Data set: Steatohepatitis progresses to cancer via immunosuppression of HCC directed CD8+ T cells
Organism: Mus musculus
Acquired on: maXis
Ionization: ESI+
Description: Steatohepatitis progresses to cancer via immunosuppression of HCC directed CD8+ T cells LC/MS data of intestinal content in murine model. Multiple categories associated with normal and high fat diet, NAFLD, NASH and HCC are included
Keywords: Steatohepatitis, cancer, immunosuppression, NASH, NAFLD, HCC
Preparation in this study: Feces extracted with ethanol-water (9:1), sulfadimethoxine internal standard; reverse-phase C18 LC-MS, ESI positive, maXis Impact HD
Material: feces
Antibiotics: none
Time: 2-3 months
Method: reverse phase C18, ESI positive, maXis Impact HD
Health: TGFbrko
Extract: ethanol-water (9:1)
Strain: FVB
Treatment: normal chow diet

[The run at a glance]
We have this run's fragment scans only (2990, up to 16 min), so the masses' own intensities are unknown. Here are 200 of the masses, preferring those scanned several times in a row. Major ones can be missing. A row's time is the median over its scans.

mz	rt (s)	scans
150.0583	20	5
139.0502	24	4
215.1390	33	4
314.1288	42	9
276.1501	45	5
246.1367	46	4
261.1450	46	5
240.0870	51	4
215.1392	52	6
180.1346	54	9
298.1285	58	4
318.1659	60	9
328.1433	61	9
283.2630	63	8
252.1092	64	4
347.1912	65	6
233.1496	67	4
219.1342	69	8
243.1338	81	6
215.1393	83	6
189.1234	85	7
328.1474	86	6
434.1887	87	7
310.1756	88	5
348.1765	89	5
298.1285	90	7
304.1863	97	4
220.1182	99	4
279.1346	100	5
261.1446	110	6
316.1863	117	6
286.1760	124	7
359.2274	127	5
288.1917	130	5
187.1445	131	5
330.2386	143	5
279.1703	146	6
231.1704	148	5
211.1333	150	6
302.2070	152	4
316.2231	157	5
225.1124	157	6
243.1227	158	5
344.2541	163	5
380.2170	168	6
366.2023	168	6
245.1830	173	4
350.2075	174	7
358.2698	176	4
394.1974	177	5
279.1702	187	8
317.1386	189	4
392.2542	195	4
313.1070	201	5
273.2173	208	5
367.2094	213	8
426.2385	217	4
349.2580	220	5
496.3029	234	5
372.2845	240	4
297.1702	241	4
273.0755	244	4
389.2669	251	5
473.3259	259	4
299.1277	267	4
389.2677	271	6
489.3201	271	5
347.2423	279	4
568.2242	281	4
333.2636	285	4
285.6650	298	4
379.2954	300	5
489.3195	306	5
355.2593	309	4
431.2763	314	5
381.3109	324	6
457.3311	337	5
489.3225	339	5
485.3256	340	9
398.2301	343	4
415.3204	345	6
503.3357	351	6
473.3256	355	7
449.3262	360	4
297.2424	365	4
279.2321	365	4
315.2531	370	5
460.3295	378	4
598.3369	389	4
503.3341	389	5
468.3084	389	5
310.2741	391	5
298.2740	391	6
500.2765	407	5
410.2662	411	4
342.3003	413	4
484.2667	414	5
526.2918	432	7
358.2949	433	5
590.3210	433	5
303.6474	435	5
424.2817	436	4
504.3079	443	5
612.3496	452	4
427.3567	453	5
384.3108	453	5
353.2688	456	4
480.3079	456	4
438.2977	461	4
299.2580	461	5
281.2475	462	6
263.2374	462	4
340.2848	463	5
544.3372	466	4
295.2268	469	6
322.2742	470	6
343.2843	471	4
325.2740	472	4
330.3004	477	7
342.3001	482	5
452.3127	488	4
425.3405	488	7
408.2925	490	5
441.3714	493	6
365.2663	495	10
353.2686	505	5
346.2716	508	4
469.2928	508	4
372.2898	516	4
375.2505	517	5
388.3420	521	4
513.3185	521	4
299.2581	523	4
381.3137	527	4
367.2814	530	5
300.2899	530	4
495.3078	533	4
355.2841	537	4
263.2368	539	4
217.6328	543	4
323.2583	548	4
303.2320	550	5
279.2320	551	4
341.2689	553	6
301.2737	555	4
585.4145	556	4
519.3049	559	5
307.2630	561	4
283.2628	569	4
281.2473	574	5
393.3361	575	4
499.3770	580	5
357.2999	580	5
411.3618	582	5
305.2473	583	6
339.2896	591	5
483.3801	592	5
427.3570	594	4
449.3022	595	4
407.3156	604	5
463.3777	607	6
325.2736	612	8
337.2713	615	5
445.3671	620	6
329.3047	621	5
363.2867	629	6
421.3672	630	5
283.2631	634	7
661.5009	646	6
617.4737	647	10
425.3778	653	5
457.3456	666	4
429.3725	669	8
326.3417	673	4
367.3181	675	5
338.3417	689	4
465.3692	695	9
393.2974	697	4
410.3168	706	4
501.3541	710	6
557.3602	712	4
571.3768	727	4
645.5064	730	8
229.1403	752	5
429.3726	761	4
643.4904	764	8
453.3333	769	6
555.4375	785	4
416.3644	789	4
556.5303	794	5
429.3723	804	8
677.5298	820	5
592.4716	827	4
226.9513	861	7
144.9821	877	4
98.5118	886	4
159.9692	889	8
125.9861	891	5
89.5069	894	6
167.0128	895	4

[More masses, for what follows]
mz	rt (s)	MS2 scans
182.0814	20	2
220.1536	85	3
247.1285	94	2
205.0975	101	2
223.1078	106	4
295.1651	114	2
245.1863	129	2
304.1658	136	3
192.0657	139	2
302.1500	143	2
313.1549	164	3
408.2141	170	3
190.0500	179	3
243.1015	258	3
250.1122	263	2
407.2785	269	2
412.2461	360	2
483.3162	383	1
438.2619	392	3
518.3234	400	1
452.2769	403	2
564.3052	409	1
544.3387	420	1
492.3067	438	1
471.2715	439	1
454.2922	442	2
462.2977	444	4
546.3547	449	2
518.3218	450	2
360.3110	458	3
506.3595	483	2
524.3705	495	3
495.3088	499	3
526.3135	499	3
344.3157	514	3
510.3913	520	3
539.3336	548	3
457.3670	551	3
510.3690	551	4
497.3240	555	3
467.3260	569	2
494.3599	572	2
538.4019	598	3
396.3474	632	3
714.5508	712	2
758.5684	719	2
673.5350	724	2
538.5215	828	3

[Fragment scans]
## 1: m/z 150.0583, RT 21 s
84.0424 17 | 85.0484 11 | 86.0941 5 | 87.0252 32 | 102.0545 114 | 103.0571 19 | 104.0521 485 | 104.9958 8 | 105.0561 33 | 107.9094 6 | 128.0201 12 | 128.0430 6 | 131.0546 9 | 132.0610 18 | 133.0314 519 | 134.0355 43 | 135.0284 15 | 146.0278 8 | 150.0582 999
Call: Assigned ions: 133.0314 C5H9O2S+, 104.0521 C4H10NS+. Best structure, with high confidence: Methionine, CSCCC(N)C(=O)O (C5H11NO2S, [M+H]+). Estimated probability 0.91. Class: Carboxylic acids and derivatives.
Possible structures for C5H11NO2S [M+H]+ (probability):
Methionine, CSCCC(N)C(=O)O: 91%
not listed: 9%

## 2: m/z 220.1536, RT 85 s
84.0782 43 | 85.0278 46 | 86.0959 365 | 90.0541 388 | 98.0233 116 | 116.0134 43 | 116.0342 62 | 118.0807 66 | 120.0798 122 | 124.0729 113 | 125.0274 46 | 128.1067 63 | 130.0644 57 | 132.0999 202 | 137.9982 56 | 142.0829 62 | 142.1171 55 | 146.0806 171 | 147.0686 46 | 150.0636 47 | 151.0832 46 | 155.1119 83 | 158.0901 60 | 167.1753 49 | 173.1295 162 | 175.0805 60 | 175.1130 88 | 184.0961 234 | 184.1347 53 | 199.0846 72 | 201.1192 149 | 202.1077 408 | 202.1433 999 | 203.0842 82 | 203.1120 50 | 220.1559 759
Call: Assigned ions: 202.1433 C10H20NO3+, 146.0806 C6H12NO3+, 90.0541 C3H8NO2+, 86.0959 C5H12N+. [M+H]+ of C10H21NO4; best candidate, uncertain: Miglustat, CCCCN1CC(O)C(O)C(O)C1CO. Estimated probability 0.57.
Possible structures for C10H21NO4 [M+H]+ (probability):
Miglustat, CCCCN1CC(O)C(O)C(O)C1CO: 57%
2-(hydroxymethyl)-5-(1-hydroxypentyl)pyrrolidine-3,4-diol, CCCCC(O)C1NC(CO)C(O)C1O: 5%
2-butyl-6-(hydroxymethyl)piperidine-3,4,5-triol, CCCCC1NC(CO)C(O)C(O)C1O: 4%
not listed: 34%

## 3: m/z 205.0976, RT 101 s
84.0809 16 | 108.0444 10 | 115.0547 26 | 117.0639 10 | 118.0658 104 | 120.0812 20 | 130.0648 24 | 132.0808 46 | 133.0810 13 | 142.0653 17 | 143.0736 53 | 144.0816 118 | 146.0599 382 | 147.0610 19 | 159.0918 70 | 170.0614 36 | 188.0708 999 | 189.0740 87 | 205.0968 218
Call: [M+H]+, C11H12N2O2, OC(=O)C(N)Cc1c[nH]c2ccccc12, Tryptophan [level 2] The spectrum does not separate it from O=C(O)CNCc1c[nH]c2ccccc12.

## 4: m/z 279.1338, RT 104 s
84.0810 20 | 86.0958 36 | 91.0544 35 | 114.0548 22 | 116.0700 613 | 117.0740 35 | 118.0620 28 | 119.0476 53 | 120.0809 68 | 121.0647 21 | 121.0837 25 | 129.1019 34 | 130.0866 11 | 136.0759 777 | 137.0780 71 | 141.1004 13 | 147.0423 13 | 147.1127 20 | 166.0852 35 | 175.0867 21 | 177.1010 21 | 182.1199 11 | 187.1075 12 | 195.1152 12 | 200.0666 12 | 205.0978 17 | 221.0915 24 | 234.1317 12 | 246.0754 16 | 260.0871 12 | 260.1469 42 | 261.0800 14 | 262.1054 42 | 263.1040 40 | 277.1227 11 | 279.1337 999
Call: Diagnostic: 136.0759 tyrosine immonium, 120.0809 phenylalanine immonium, 91.0544 benzyl/tropylium. Formula C14H18N2O4, ion [M+H]+. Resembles tyrosyl-proline (NC(Cc1ccc(O)cc1)C(=O)N1CCCC1C(=O)O) but not peak for peak; possibly an isomer.

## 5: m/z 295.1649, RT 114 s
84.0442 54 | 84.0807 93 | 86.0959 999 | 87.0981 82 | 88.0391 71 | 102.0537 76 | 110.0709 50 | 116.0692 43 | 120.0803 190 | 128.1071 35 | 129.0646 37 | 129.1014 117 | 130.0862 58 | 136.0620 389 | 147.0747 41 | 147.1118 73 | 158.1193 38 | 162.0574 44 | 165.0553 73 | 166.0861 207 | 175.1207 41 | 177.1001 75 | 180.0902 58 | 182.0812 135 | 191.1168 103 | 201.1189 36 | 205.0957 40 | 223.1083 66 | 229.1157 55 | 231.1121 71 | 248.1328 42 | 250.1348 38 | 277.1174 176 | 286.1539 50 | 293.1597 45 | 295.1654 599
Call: Peaks explained: 182.0812 C9H12NO3+, 166.0861 C9H12NO2+, 120.0803 C8H10N+, 86.0959 C5H12N+. Likely H-Leu-Tyr-OH, CC(C)CC(N)C(=O)NC(Cc1ccc(O)cc1)C(=O)O or a close isomer (C15H22N2O4, [M+H]+). Estimated probability 0.78.
Possible structures for C15H22N2O4 [M+H]+ (probability):
H-Leu-Tyr-OH, CC(C)CC(N)C(=O)NC(Cc1ccc(O)cc1)C(=O)O: 20%
Ile-Tyr, CCC(C)C(N)C(=O)NC(Cc1ccc(O)cc1)C(=O)O: 10%
not listed: 70%

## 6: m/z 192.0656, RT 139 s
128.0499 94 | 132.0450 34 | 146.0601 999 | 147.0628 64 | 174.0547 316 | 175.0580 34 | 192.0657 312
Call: Fragment formulas: 174.0547 C10H8NO2+, 146.0601 C9H8NO+, 128.0499 C9H6N+. Likely (2-oxo-2,3-dihydro-1H-indol-3-yl)acetic acid, O=C(O)CC1C(O)=Nc2ccccc21 (C10H9NO3, [M+H]+). Estimated probability 0.78.
Possible structures for C10H9NO3 [M+H]+ (probability):
(2-oxo-2,3-dihydro-1H-indol-3-yl)acetic acid, O=C(O)CC1C(O)=Nc2ccccc21: 78%
4-hydroxy-1,2-dihydroquinoline-2-carboxylic acid, O=C(O)C1C=C(O)c2ccccc2N1: 3%
not listed: 19%

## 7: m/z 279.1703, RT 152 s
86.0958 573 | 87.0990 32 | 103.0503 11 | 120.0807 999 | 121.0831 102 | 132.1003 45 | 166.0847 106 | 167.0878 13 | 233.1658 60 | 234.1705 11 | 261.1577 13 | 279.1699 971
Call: Assigned ions: 233.1658 C14H21N2O+, 120.0807 C8H10N+, 103.0503 C3H7N2O2+, 86.0958 C5H12N+. [M+H]+, C15H22N2O3, CC(C)CC(NC(=O)C(N)Cc1ccccc1)C(=O)O, H-Phe-Leu-OH [level 2] Alternative with the same formula: Phenylalanylisoleucine (CCC(C)C(NC(=O)C(N)Cc1ccccc1)C(=O)O).

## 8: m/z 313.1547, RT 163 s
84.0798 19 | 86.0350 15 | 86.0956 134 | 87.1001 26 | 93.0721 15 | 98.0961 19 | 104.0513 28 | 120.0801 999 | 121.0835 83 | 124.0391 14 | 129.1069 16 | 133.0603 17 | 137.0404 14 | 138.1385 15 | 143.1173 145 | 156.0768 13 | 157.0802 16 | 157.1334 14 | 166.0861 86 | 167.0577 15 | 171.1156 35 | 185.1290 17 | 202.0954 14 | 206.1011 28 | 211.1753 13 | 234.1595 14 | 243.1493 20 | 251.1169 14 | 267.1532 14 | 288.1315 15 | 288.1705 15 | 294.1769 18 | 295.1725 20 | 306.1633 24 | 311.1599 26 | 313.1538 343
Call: Assigned product ions: 166.0861 C9H12NO2+, 143.1173 C7H15N2O+, 120.0801 C8H10N+, 86.0956 C5H12N+. Phe-Phe, NC(Cc1ccccc1)C(=O)NC(Cc1ccccc1)C(=O)O or a close isomer (C18H20N2O3, [M+H]+). Estimated probability 0.90.

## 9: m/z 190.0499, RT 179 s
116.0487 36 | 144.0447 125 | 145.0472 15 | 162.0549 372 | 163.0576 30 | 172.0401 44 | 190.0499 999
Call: Peaks explained: 172.0401 C10H6NO2+, 162.0549 C9H8NO2+, 144.0447 C9H6NO+, 116.0487 C8H6N+. [M+H]+ of C10H7NO3. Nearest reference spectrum Kynurenic acid, O=C(O)c1cc(O)c2ccccc2n1; the fit is partial, so an isomer is as likely.

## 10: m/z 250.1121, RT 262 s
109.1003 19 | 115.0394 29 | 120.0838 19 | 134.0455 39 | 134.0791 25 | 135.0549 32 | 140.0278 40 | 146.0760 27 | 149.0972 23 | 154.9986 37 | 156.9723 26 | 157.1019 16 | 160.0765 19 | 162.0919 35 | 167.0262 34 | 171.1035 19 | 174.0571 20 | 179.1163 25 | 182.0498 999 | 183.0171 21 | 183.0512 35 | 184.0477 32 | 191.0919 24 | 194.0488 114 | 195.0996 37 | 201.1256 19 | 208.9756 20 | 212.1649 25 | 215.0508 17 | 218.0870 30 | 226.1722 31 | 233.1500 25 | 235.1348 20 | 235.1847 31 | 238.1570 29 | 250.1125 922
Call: [M+H]+ of C11H15N5S; best candidate, uncertain: N-(3-methylbut-2-enyl)-2-methylsulfanyl-7H-purin-6-amine, CSc1nc(NCC=C(C)C)c2[nH]cnc2n1. A better scan would help confirm this. Estimated probability 0.54.
Possible structures for C11H15N5S [M+H]+ (probability):
N-(3-methylbut-2-enyl)-2-methylsulfanyl-7H-purin-6-amine, CSc1nc(NCC=C(C)C)c2[nH]cnc2n1: 54%
not listed: 46%

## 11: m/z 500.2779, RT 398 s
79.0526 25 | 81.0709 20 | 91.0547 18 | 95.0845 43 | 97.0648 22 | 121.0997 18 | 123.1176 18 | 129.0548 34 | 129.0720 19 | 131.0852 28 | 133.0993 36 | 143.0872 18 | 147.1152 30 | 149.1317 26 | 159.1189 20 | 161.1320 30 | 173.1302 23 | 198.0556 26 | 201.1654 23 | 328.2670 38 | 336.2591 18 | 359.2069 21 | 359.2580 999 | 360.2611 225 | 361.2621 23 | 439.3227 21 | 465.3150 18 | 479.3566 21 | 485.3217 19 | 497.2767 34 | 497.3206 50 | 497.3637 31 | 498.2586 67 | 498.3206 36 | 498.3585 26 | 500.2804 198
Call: Level 3: LPE 20:5 | C25H42NO7P | [M+H]+. The chain is known only by its carbons and double bonds.

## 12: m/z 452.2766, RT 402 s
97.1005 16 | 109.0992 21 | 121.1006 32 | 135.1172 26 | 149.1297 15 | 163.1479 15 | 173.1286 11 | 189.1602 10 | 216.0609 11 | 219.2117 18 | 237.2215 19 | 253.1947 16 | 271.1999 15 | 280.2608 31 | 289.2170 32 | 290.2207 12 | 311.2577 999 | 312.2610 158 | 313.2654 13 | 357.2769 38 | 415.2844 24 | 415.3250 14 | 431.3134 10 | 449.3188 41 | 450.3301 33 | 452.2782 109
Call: Level 3: LPE 16:1 | C21H42NO7P | [M+H]+. The chain is known only by its carbons and double bonds.

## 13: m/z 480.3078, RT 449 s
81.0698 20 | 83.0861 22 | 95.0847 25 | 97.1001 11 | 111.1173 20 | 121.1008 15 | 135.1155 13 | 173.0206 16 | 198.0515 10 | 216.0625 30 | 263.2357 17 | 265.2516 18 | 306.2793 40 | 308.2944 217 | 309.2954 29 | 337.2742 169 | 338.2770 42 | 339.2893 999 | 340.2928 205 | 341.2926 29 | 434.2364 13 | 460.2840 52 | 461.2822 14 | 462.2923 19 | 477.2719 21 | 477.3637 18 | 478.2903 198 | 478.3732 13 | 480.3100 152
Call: Fragments: 339.2893 C21H39O3+, 337.2742 C21H37O3+, 308.2944 C20H38NO+, 306.2793 C20H36NO+. Lipid: LPE 18:1 (C23H46NO7P, [M+H]+). Double-bond position and branching are not determined.

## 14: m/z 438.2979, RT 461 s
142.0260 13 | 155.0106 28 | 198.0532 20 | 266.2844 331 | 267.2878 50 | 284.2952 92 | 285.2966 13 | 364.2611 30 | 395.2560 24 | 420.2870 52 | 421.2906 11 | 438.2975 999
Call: C21H44NO6P, [M+H]+: LPE O-16:1 or an isomer (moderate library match). Double-bond position and branching are not determined.

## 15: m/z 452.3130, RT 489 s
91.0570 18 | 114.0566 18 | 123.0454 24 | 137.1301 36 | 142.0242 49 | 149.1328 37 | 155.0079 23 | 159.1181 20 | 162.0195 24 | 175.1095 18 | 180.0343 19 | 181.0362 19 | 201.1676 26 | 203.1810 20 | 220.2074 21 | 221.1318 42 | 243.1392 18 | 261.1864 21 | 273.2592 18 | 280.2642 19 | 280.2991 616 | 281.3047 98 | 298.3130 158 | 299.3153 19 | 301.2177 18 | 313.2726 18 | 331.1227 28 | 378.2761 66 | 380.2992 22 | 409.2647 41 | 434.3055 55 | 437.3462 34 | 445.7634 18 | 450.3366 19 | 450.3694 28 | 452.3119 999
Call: Fragments: 434.3055 C22H45NO5P+, 378.2761 C19H41NO4P+, 280.2991 C19H38N+, 221.1318 C17H17+. Probably LPE O-17:1, C22H46NO6P, as [M+H]+. Estimated probability 0.75.

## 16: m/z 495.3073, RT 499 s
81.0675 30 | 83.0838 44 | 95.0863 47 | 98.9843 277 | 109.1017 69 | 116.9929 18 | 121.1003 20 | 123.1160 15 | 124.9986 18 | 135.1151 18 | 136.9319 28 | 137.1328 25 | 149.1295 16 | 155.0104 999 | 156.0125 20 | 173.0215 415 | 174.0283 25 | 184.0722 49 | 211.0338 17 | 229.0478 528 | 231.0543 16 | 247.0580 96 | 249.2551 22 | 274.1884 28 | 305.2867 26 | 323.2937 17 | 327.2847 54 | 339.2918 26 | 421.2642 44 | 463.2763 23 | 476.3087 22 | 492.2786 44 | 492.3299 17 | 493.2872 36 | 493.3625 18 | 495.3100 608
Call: Peaks explained: 229.0478 C6H14O7P+, 173.0215 C3H10O6P+, 155.0104 C3H8O5P+, 98.9843 H4O4P+. Probably LPG O-18:2, C24H47O8P, as [M+H]+. Estimated probability 0.74.

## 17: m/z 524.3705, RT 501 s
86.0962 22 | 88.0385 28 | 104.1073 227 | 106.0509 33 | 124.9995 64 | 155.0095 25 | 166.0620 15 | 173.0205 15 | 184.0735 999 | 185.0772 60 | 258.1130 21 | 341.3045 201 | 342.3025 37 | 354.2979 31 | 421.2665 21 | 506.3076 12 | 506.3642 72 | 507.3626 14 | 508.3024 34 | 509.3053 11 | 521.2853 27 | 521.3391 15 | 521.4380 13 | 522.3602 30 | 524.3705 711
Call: Assigned product ions: 341.3045 C21H41O3+, 184.0735 C5H15NO4P+, 124.9995 C2H6O4P+, 104.1073 C5H14NO+. Fragments are those of a lysophosphatidylcholine. Mass fits LPC 18:0, C26H54NO7P, as [M+H]+. Branching and the place of the chain on the backbone are not determined.

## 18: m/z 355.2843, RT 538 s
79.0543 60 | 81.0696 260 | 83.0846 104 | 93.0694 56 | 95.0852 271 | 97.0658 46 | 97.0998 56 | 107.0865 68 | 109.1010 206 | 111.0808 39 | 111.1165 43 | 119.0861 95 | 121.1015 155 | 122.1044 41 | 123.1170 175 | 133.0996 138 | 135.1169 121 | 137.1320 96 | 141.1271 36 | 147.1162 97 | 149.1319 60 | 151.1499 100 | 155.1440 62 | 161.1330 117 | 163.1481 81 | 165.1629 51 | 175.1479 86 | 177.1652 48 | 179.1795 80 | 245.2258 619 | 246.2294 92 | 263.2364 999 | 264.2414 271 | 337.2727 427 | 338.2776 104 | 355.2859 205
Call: The precursor loses H2O (water) to 337.2727. Lipid MG 18:2 (C21H38O4, [M+H]+), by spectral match. Double-bond position and branching are not determined.

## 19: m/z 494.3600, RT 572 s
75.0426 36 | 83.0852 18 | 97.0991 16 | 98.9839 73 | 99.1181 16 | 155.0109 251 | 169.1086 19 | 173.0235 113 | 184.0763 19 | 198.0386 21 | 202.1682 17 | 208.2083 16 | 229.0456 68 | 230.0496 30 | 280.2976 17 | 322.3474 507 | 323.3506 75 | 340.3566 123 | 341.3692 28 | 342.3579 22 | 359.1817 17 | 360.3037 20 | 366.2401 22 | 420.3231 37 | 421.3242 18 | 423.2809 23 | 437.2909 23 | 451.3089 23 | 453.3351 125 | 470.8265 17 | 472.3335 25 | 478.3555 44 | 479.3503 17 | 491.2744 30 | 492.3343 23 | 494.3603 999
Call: Assigned ions: 322.3474 C22H44N+, 155.0109 C3H8O5P+. Probably LPE O-20:1, C25H52NO6P, as [M+H]+. Estimated probability 0.75.

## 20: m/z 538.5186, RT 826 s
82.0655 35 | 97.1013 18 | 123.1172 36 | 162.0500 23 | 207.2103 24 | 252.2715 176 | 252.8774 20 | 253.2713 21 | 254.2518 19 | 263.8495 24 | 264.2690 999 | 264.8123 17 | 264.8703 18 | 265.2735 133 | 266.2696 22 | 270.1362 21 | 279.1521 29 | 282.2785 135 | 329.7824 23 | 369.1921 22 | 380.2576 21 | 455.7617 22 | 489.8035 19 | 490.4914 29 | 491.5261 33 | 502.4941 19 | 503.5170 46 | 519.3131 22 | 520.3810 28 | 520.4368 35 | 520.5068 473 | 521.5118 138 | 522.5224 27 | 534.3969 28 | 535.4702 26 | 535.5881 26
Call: Fragments: 520.5068 C34H66NO2+, 282.2785 C18H36NO+, 264.2690 C18H34N+. Cer 18:1;O2/16:0, C34H67NO3, [M+H]+; ceramide by its class-specific fragments.

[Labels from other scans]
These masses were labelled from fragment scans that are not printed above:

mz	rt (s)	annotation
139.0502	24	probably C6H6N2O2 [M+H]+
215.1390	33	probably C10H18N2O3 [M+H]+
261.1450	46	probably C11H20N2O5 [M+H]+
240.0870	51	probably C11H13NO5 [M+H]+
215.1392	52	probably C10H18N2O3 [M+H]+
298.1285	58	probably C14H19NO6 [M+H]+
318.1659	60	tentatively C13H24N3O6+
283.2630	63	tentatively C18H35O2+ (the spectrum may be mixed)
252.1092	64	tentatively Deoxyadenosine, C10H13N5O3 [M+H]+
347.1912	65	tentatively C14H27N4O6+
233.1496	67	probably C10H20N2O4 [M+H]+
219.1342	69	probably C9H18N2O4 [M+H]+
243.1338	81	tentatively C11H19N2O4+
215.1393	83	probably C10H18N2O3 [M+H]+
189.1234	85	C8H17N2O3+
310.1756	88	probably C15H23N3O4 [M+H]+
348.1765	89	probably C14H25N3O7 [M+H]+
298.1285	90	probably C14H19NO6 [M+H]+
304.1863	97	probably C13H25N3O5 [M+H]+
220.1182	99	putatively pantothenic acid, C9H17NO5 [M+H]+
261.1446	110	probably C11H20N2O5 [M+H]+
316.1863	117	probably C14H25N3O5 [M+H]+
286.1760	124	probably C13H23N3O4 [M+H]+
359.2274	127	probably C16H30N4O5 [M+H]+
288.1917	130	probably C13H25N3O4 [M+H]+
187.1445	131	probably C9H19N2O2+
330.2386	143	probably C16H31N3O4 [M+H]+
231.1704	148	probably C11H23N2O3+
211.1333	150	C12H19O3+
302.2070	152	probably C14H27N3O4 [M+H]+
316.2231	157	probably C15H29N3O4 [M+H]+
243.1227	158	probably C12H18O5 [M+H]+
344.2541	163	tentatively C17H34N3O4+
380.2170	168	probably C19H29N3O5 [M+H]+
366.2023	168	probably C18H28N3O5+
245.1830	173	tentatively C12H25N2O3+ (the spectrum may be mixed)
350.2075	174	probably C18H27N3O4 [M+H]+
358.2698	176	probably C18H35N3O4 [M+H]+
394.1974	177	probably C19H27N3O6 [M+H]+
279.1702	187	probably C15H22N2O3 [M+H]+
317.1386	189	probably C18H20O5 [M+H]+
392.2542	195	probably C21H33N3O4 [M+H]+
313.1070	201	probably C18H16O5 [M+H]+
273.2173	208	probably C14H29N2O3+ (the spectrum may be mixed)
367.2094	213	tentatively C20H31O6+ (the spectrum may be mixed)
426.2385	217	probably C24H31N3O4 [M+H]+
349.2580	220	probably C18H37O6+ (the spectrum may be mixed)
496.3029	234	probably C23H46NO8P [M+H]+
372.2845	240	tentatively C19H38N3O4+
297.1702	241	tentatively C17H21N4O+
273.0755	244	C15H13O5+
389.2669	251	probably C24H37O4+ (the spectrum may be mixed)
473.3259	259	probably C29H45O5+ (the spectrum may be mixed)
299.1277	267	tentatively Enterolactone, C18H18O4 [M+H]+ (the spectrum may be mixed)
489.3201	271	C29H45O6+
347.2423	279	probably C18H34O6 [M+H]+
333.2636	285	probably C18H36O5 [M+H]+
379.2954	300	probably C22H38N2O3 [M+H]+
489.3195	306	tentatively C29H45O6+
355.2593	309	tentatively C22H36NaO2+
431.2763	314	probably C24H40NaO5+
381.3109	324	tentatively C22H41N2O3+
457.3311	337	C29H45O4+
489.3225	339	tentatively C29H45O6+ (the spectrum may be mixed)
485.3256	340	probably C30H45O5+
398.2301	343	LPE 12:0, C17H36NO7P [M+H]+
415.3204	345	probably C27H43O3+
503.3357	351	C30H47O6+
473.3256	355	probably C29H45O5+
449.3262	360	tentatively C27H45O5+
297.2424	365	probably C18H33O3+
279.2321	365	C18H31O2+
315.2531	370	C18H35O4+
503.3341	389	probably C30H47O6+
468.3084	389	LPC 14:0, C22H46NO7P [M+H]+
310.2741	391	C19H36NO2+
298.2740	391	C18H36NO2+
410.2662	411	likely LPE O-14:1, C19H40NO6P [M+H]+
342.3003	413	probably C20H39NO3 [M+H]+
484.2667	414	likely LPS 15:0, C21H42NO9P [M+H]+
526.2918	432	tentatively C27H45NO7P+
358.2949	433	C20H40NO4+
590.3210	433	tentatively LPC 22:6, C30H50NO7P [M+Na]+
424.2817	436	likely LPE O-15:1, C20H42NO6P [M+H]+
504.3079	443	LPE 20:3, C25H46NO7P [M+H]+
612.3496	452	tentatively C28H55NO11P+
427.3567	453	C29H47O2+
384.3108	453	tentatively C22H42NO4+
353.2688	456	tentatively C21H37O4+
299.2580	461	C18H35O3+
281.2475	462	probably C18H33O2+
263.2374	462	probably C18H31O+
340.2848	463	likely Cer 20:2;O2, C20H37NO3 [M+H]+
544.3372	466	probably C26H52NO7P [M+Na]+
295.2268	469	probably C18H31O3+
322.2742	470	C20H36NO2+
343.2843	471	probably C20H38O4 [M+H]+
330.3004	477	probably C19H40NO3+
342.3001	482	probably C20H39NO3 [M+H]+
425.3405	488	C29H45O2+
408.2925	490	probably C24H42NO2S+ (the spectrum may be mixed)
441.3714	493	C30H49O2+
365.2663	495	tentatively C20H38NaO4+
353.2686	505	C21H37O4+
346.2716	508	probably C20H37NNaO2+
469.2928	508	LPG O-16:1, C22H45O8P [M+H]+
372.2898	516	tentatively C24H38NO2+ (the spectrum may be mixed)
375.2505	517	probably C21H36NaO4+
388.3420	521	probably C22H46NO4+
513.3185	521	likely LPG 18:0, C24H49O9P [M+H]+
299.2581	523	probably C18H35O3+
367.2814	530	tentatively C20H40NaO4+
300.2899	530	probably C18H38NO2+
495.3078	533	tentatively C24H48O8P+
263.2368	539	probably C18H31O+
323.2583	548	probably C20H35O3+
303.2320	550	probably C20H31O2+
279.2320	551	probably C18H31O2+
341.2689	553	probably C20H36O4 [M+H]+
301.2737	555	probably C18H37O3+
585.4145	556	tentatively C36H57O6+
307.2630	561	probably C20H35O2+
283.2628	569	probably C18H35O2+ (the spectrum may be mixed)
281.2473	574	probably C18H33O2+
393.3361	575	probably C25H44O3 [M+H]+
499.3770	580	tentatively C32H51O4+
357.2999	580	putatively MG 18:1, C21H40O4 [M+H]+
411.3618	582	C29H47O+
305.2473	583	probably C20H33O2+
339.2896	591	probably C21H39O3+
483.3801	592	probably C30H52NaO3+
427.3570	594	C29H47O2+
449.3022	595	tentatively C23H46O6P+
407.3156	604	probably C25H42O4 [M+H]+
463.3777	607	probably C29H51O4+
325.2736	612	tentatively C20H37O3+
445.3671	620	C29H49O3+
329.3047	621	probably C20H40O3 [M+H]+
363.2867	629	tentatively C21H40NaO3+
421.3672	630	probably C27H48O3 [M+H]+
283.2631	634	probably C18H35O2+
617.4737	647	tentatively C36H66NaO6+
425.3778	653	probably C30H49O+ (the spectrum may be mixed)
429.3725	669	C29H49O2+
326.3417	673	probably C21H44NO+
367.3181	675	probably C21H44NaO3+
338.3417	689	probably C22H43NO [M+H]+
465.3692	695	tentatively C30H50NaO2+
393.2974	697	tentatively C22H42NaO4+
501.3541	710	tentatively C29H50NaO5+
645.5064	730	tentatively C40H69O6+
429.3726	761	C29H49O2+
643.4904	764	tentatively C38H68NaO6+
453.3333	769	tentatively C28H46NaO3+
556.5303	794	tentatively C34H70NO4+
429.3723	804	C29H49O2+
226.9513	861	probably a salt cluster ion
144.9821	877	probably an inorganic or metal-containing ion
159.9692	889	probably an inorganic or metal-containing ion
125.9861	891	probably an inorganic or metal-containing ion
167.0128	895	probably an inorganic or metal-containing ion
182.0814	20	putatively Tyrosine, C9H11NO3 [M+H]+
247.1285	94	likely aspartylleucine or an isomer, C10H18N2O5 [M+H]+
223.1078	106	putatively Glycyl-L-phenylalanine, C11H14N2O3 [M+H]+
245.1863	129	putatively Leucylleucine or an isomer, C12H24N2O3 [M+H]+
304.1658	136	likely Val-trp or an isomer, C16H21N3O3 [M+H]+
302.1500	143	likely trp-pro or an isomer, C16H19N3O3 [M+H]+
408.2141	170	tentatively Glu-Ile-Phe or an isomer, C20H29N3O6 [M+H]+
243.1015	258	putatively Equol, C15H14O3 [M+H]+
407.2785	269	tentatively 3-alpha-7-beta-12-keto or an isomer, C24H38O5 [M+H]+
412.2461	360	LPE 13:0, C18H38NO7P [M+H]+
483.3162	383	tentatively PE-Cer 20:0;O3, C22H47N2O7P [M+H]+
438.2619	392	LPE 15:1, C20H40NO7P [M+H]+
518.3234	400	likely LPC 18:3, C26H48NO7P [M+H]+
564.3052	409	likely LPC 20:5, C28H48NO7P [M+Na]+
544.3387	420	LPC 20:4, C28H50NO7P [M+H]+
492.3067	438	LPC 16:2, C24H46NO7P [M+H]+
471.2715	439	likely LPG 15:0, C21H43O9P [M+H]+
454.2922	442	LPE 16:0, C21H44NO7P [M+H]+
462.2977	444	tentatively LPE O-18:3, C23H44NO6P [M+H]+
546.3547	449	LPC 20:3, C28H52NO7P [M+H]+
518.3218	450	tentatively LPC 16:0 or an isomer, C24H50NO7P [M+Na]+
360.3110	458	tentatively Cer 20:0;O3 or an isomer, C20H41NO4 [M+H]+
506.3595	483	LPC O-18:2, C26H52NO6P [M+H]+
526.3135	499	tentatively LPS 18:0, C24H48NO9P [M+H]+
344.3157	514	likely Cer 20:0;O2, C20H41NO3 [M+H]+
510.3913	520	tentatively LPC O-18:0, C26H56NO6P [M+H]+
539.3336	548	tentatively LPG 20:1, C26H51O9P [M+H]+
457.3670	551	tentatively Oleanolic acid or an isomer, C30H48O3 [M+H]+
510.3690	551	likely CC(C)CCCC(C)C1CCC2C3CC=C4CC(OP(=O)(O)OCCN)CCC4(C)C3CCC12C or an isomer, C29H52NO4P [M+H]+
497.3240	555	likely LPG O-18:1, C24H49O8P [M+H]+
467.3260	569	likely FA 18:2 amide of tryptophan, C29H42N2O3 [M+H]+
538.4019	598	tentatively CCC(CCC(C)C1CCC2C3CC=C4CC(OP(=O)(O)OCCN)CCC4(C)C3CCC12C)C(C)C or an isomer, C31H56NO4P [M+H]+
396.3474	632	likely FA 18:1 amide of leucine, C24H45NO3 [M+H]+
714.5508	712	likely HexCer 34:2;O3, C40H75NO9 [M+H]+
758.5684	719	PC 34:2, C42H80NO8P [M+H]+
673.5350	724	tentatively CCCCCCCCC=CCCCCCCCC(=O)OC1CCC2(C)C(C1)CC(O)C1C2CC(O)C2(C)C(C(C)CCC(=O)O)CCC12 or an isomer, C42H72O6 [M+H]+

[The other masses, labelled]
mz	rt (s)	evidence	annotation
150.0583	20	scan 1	Methionine, C5H11NO2S [M+H]+
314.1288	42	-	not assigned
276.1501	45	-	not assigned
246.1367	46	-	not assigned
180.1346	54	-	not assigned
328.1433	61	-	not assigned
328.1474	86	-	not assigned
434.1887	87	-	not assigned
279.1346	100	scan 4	tentatively tyrosyl-proline or an isomer, C14H18N2O4 [M+H]+
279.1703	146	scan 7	putatively H-Phe-Leu-OH or an isomer, C15H22N2O3 [M+H]+
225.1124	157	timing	probably [M+H-H2O]+ of the molecule that gives 243.1227 (C12H18O5)
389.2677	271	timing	probably [M+H-H2O]+ of the molecule that gives 407.2785 (tentatively 3-alpha-7-beta-12-keto or an isomer)
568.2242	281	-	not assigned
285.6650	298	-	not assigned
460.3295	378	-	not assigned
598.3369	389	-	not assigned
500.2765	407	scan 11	LPE 20:5, C25H42NO7P [M+H]+
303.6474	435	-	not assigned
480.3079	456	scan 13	LPE 18:1, C23H46NO7P [M+H]+
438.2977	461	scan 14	tentatively LPE O-16:1 or an isomer, C21H44NO6P [M+H]+
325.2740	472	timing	probably [M+H-H2O]+ of the molecule that gives 343.2843 (C20H38O4)
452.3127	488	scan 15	likely LPE O-17:1, C22H46NO6P [M+H]+
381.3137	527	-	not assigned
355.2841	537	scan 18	putatively MG 18:2, C21H38O4 [M+H]+
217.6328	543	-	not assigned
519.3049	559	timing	probably [M+Na]+ of the molecule that gives 497.3240 (likely LPG O-18:1)
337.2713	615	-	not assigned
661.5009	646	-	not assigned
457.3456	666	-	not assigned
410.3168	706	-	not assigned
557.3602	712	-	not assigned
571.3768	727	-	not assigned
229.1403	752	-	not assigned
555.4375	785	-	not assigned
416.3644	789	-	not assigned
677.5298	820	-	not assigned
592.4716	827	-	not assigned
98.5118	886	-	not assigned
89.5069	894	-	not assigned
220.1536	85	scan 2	tentatively Miglustat, C10H21NO4 [M+H]+
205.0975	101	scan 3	putatively Tryptophan or an isomer, C11H12N2O2 [M+H]+
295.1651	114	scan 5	likely H-Leu-Tyr-OH or an isomer, C15H22N2O4 [M+H]+
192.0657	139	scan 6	likely (2-oxo-2,3-dihydro-1H-indol-3-yl)acetic acid, C10H9NO3 [M+H]+
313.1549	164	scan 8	Phe-Phe or an isomer, C18H20N2O3 [M+H]+
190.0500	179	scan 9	tentatively Kynurenic acid or an isomer, C10H7NO3 [M+H]+
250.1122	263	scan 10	tentatively N-(3-methylbut-2-enyl)-2-methylsulfanyl-7H-purin-6-amine, C11H15N5S [M+H]+
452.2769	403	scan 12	LPE 16:1, C21H42NO7P [M+H]+
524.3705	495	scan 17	LPC 18:0, C26H54NO7P [M+H]+
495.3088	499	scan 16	likely LPG O-18:2, C24H47O8P [M+H]+
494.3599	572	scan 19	likely LPE O-20:1, C25H52NO6P [M+H]+
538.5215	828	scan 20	Cer 18:1;O2/16:0, C34H67NO3 [M+H]+

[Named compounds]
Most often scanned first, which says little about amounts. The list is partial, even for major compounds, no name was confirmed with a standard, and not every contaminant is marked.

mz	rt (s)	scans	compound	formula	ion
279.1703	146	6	putatively H-Phe-Leu-OH or an isomer	C15H22N2O3	[M+H]+
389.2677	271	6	tentatively 3-alpha-7-beta-12-keto or an isomer	C24H38O5	probably [M+H-H2O]+
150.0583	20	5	Methionine	C5H11NO2S	[M+H]+
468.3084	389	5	LPC 14:0	C22H46NO7P	[M+H]+
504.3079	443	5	LPE 20:3	C25H46NO7P	[M+H]+
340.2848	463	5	likely Cer 20:2;O2	C20H37NO3	[M+H]+
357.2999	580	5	putatively MG 18:1	C21H40O4	[M+H]+
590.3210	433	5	tentatively LPC 22:6	C30H50NO7P	[M+Na]+
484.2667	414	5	likely LPS 15:0	C21H42NO9P	[M+H]+
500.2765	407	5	LPE 20:5	C25H42NO7P	[M+H]+
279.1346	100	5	tentatively tyrosyl-proline or an isomer	C14H18N2O4	[M+H]+
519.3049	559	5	likely LPG O-18:1	C24H49O8P	probably [M+Na]+
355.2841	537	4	putatively MG 18:2	C21H38O4	[M+H]+
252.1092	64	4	tentatively Deoxyadenosine	C10H13N5O3	[M+H]+
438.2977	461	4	tentatively LPE O-16:1 or an isomer	C21H44NO6P	[M+H]+
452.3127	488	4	likely LPE O-17:1	C22H46NO6P	[M+H]+
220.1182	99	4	putatively pantothenic acid	C9H17NO5	[M+H]+
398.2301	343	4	LPE 12:0	C17H36NO7P	[M+H]+
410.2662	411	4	likely LPE O-14:1	C19H40NO6P	[M+H]+
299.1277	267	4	tentatively Enterolactone (the spectrum may be mixed)	C18H18O4	[M+H]+
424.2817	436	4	likely LPE O-15:1	C20H42NO6P	[M+H]+
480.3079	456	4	LPE 18:1	C23H46NO7P	[M+H]+
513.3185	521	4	likely LPG 18:0	C24H49O9P	[M+H]+
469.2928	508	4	LPG O-16:1	C22H45O8P	[M+H]+
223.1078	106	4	putatively Glycyl-L-phenylalanine	C11H14N2O3	[M+H]+
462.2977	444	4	tentatively LPE O-18:3	C23H44NO6P	[M+H]+
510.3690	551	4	likely CC(C)CCCC(C)C1CCC2C3CC=C4CC(OP(=O)(O)OCCN)CCC4(C)C3CCC12C or an isomer	C29H52NO4P	[M+H]+
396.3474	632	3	likely FA 18:1 amide of leucine	C24H45NO3	[M+H]+
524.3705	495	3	LPC 18:0	C26H54NO7P	[M+H]+
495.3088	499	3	likely LPG O-18:2	C24H47O8P	[M+H]+
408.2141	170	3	tentatively Glu-Ile-Phe or an isomer	C20H29N3O6	[M+H]+
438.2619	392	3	LPE 15:1	C20H40NO7P	[M+H]+
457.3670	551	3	tentatively Oleanolic acid or an isomer	C30H48O3	[M+H]+
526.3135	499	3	tentatively LPS 18:0	C24H48NO9P	[M+H]+
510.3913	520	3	tentatively LPC O-18:0	C26H56NO6P	[M+H]+
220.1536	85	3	tentatively Miglustat	C10H21NO4	[M+H]+
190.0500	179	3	tentatively Kynurenic acid or an isomer	C10H7NO3	[M+H]+
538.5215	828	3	Cer 18:1;O2/16:0	C34H67NO3	[M+H]+
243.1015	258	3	putatively Equol	C15H14O3	[M+H]+
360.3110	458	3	tentatively Cer 20:0;O3 or an isomer	C20H41NO4	[M+H]+
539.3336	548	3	tentatively LPG 20:1	C26H51O9P	[M+H]+
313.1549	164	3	Phe-Phe or an isomer	C18H20N2O3	[M+H]+
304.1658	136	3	likely Val-trp or an isomer	C16H21N3O3	[M+H]+
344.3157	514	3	likely Cer 20:0;O2	C20H41NO3	[M+H]+
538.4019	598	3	tentatively CCC(CCC(C)C1CCC2C3CC=C4CC(OP(=O)(O)OCCN)CCC4(C)C3CCC12C)C(C)C or an isomer	C31H56NO4P	[M+H]+
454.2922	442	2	LPE 16:0	C21H44NO7P	[M+H]+
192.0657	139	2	likely (2-oxo-2,3-dihydro-1H-indol-3-yl)acetic acid	C10H9NO3	[M+H]+
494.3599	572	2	likely LPE O-20:1	C25H52NO6P	[M+H]+
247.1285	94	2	likely aspartylleucine or an isomer	C10H18N2O5	[M+H]+
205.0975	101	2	putatively Tryptophan or an isomer	C11H12N2O2	[M+H]+
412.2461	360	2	LPE 13:0	C18H38NO7P	[M+H]+
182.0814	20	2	putatively Tyrosine	C9H11NO3	[M+H]+
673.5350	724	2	tentatively CCCCCCCCC=CCCCCCCCC(=O)OC1CCC2(C)C(C1)CC(O)C1C2CC(O)C2(C)C(C(C)CCC(=O)O)CCC12 or an isomer	C42H72O6	[M+H]+
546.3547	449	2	LPC 20:3	C28H52NO7P	[M+H]+
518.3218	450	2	tentatively LPC 16:0 or an isomer	C24H50NO7P	[M+Na]+
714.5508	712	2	likely HexCer 34:2;O3	C40H75NO9	[M+H]+
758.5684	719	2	PC 34:2	C42H80NO8P	[M+H]+
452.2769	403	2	LPE 16:1	C21H42NO7P	[M+H]+
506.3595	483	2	LPC O-18:2	C26H52NO6P	[M+H]+
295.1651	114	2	likely H-Leu-Tyr-OH or an isomer	C15H22N2O4	[M+H]+
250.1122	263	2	tentatively N-(3-methylbut-2-enyl)-2-methylsulfanyl-7H-purin-6-amine	C11H15N5S	[M+H]+
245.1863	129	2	putatively Leucylleucine or an isomer	C12H24N2O3	[M+H]+
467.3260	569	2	likely FA 18:2 amide of tryptophan	C29H42N2O3	[M+H]+
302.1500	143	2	likely trp-pro or an isomer	C16H19N3O3	[M+H]+
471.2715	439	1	likely LPG 15:0	C21H43O9P	[M+H]+
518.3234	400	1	likely LPC 18:3	C26H48NO7P	[M+H]+
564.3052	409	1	likely LPC 20:5	C28H48NO7P	[M+Na]+
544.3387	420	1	LPC 20:4	C28H50NO7P	[M+H]+
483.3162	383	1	tentatively PE-Cer 20:0;O3	C22H47N2O7P	[M+H]+
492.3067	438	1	LPC 16:2	C24H46NO7P	[M+H]+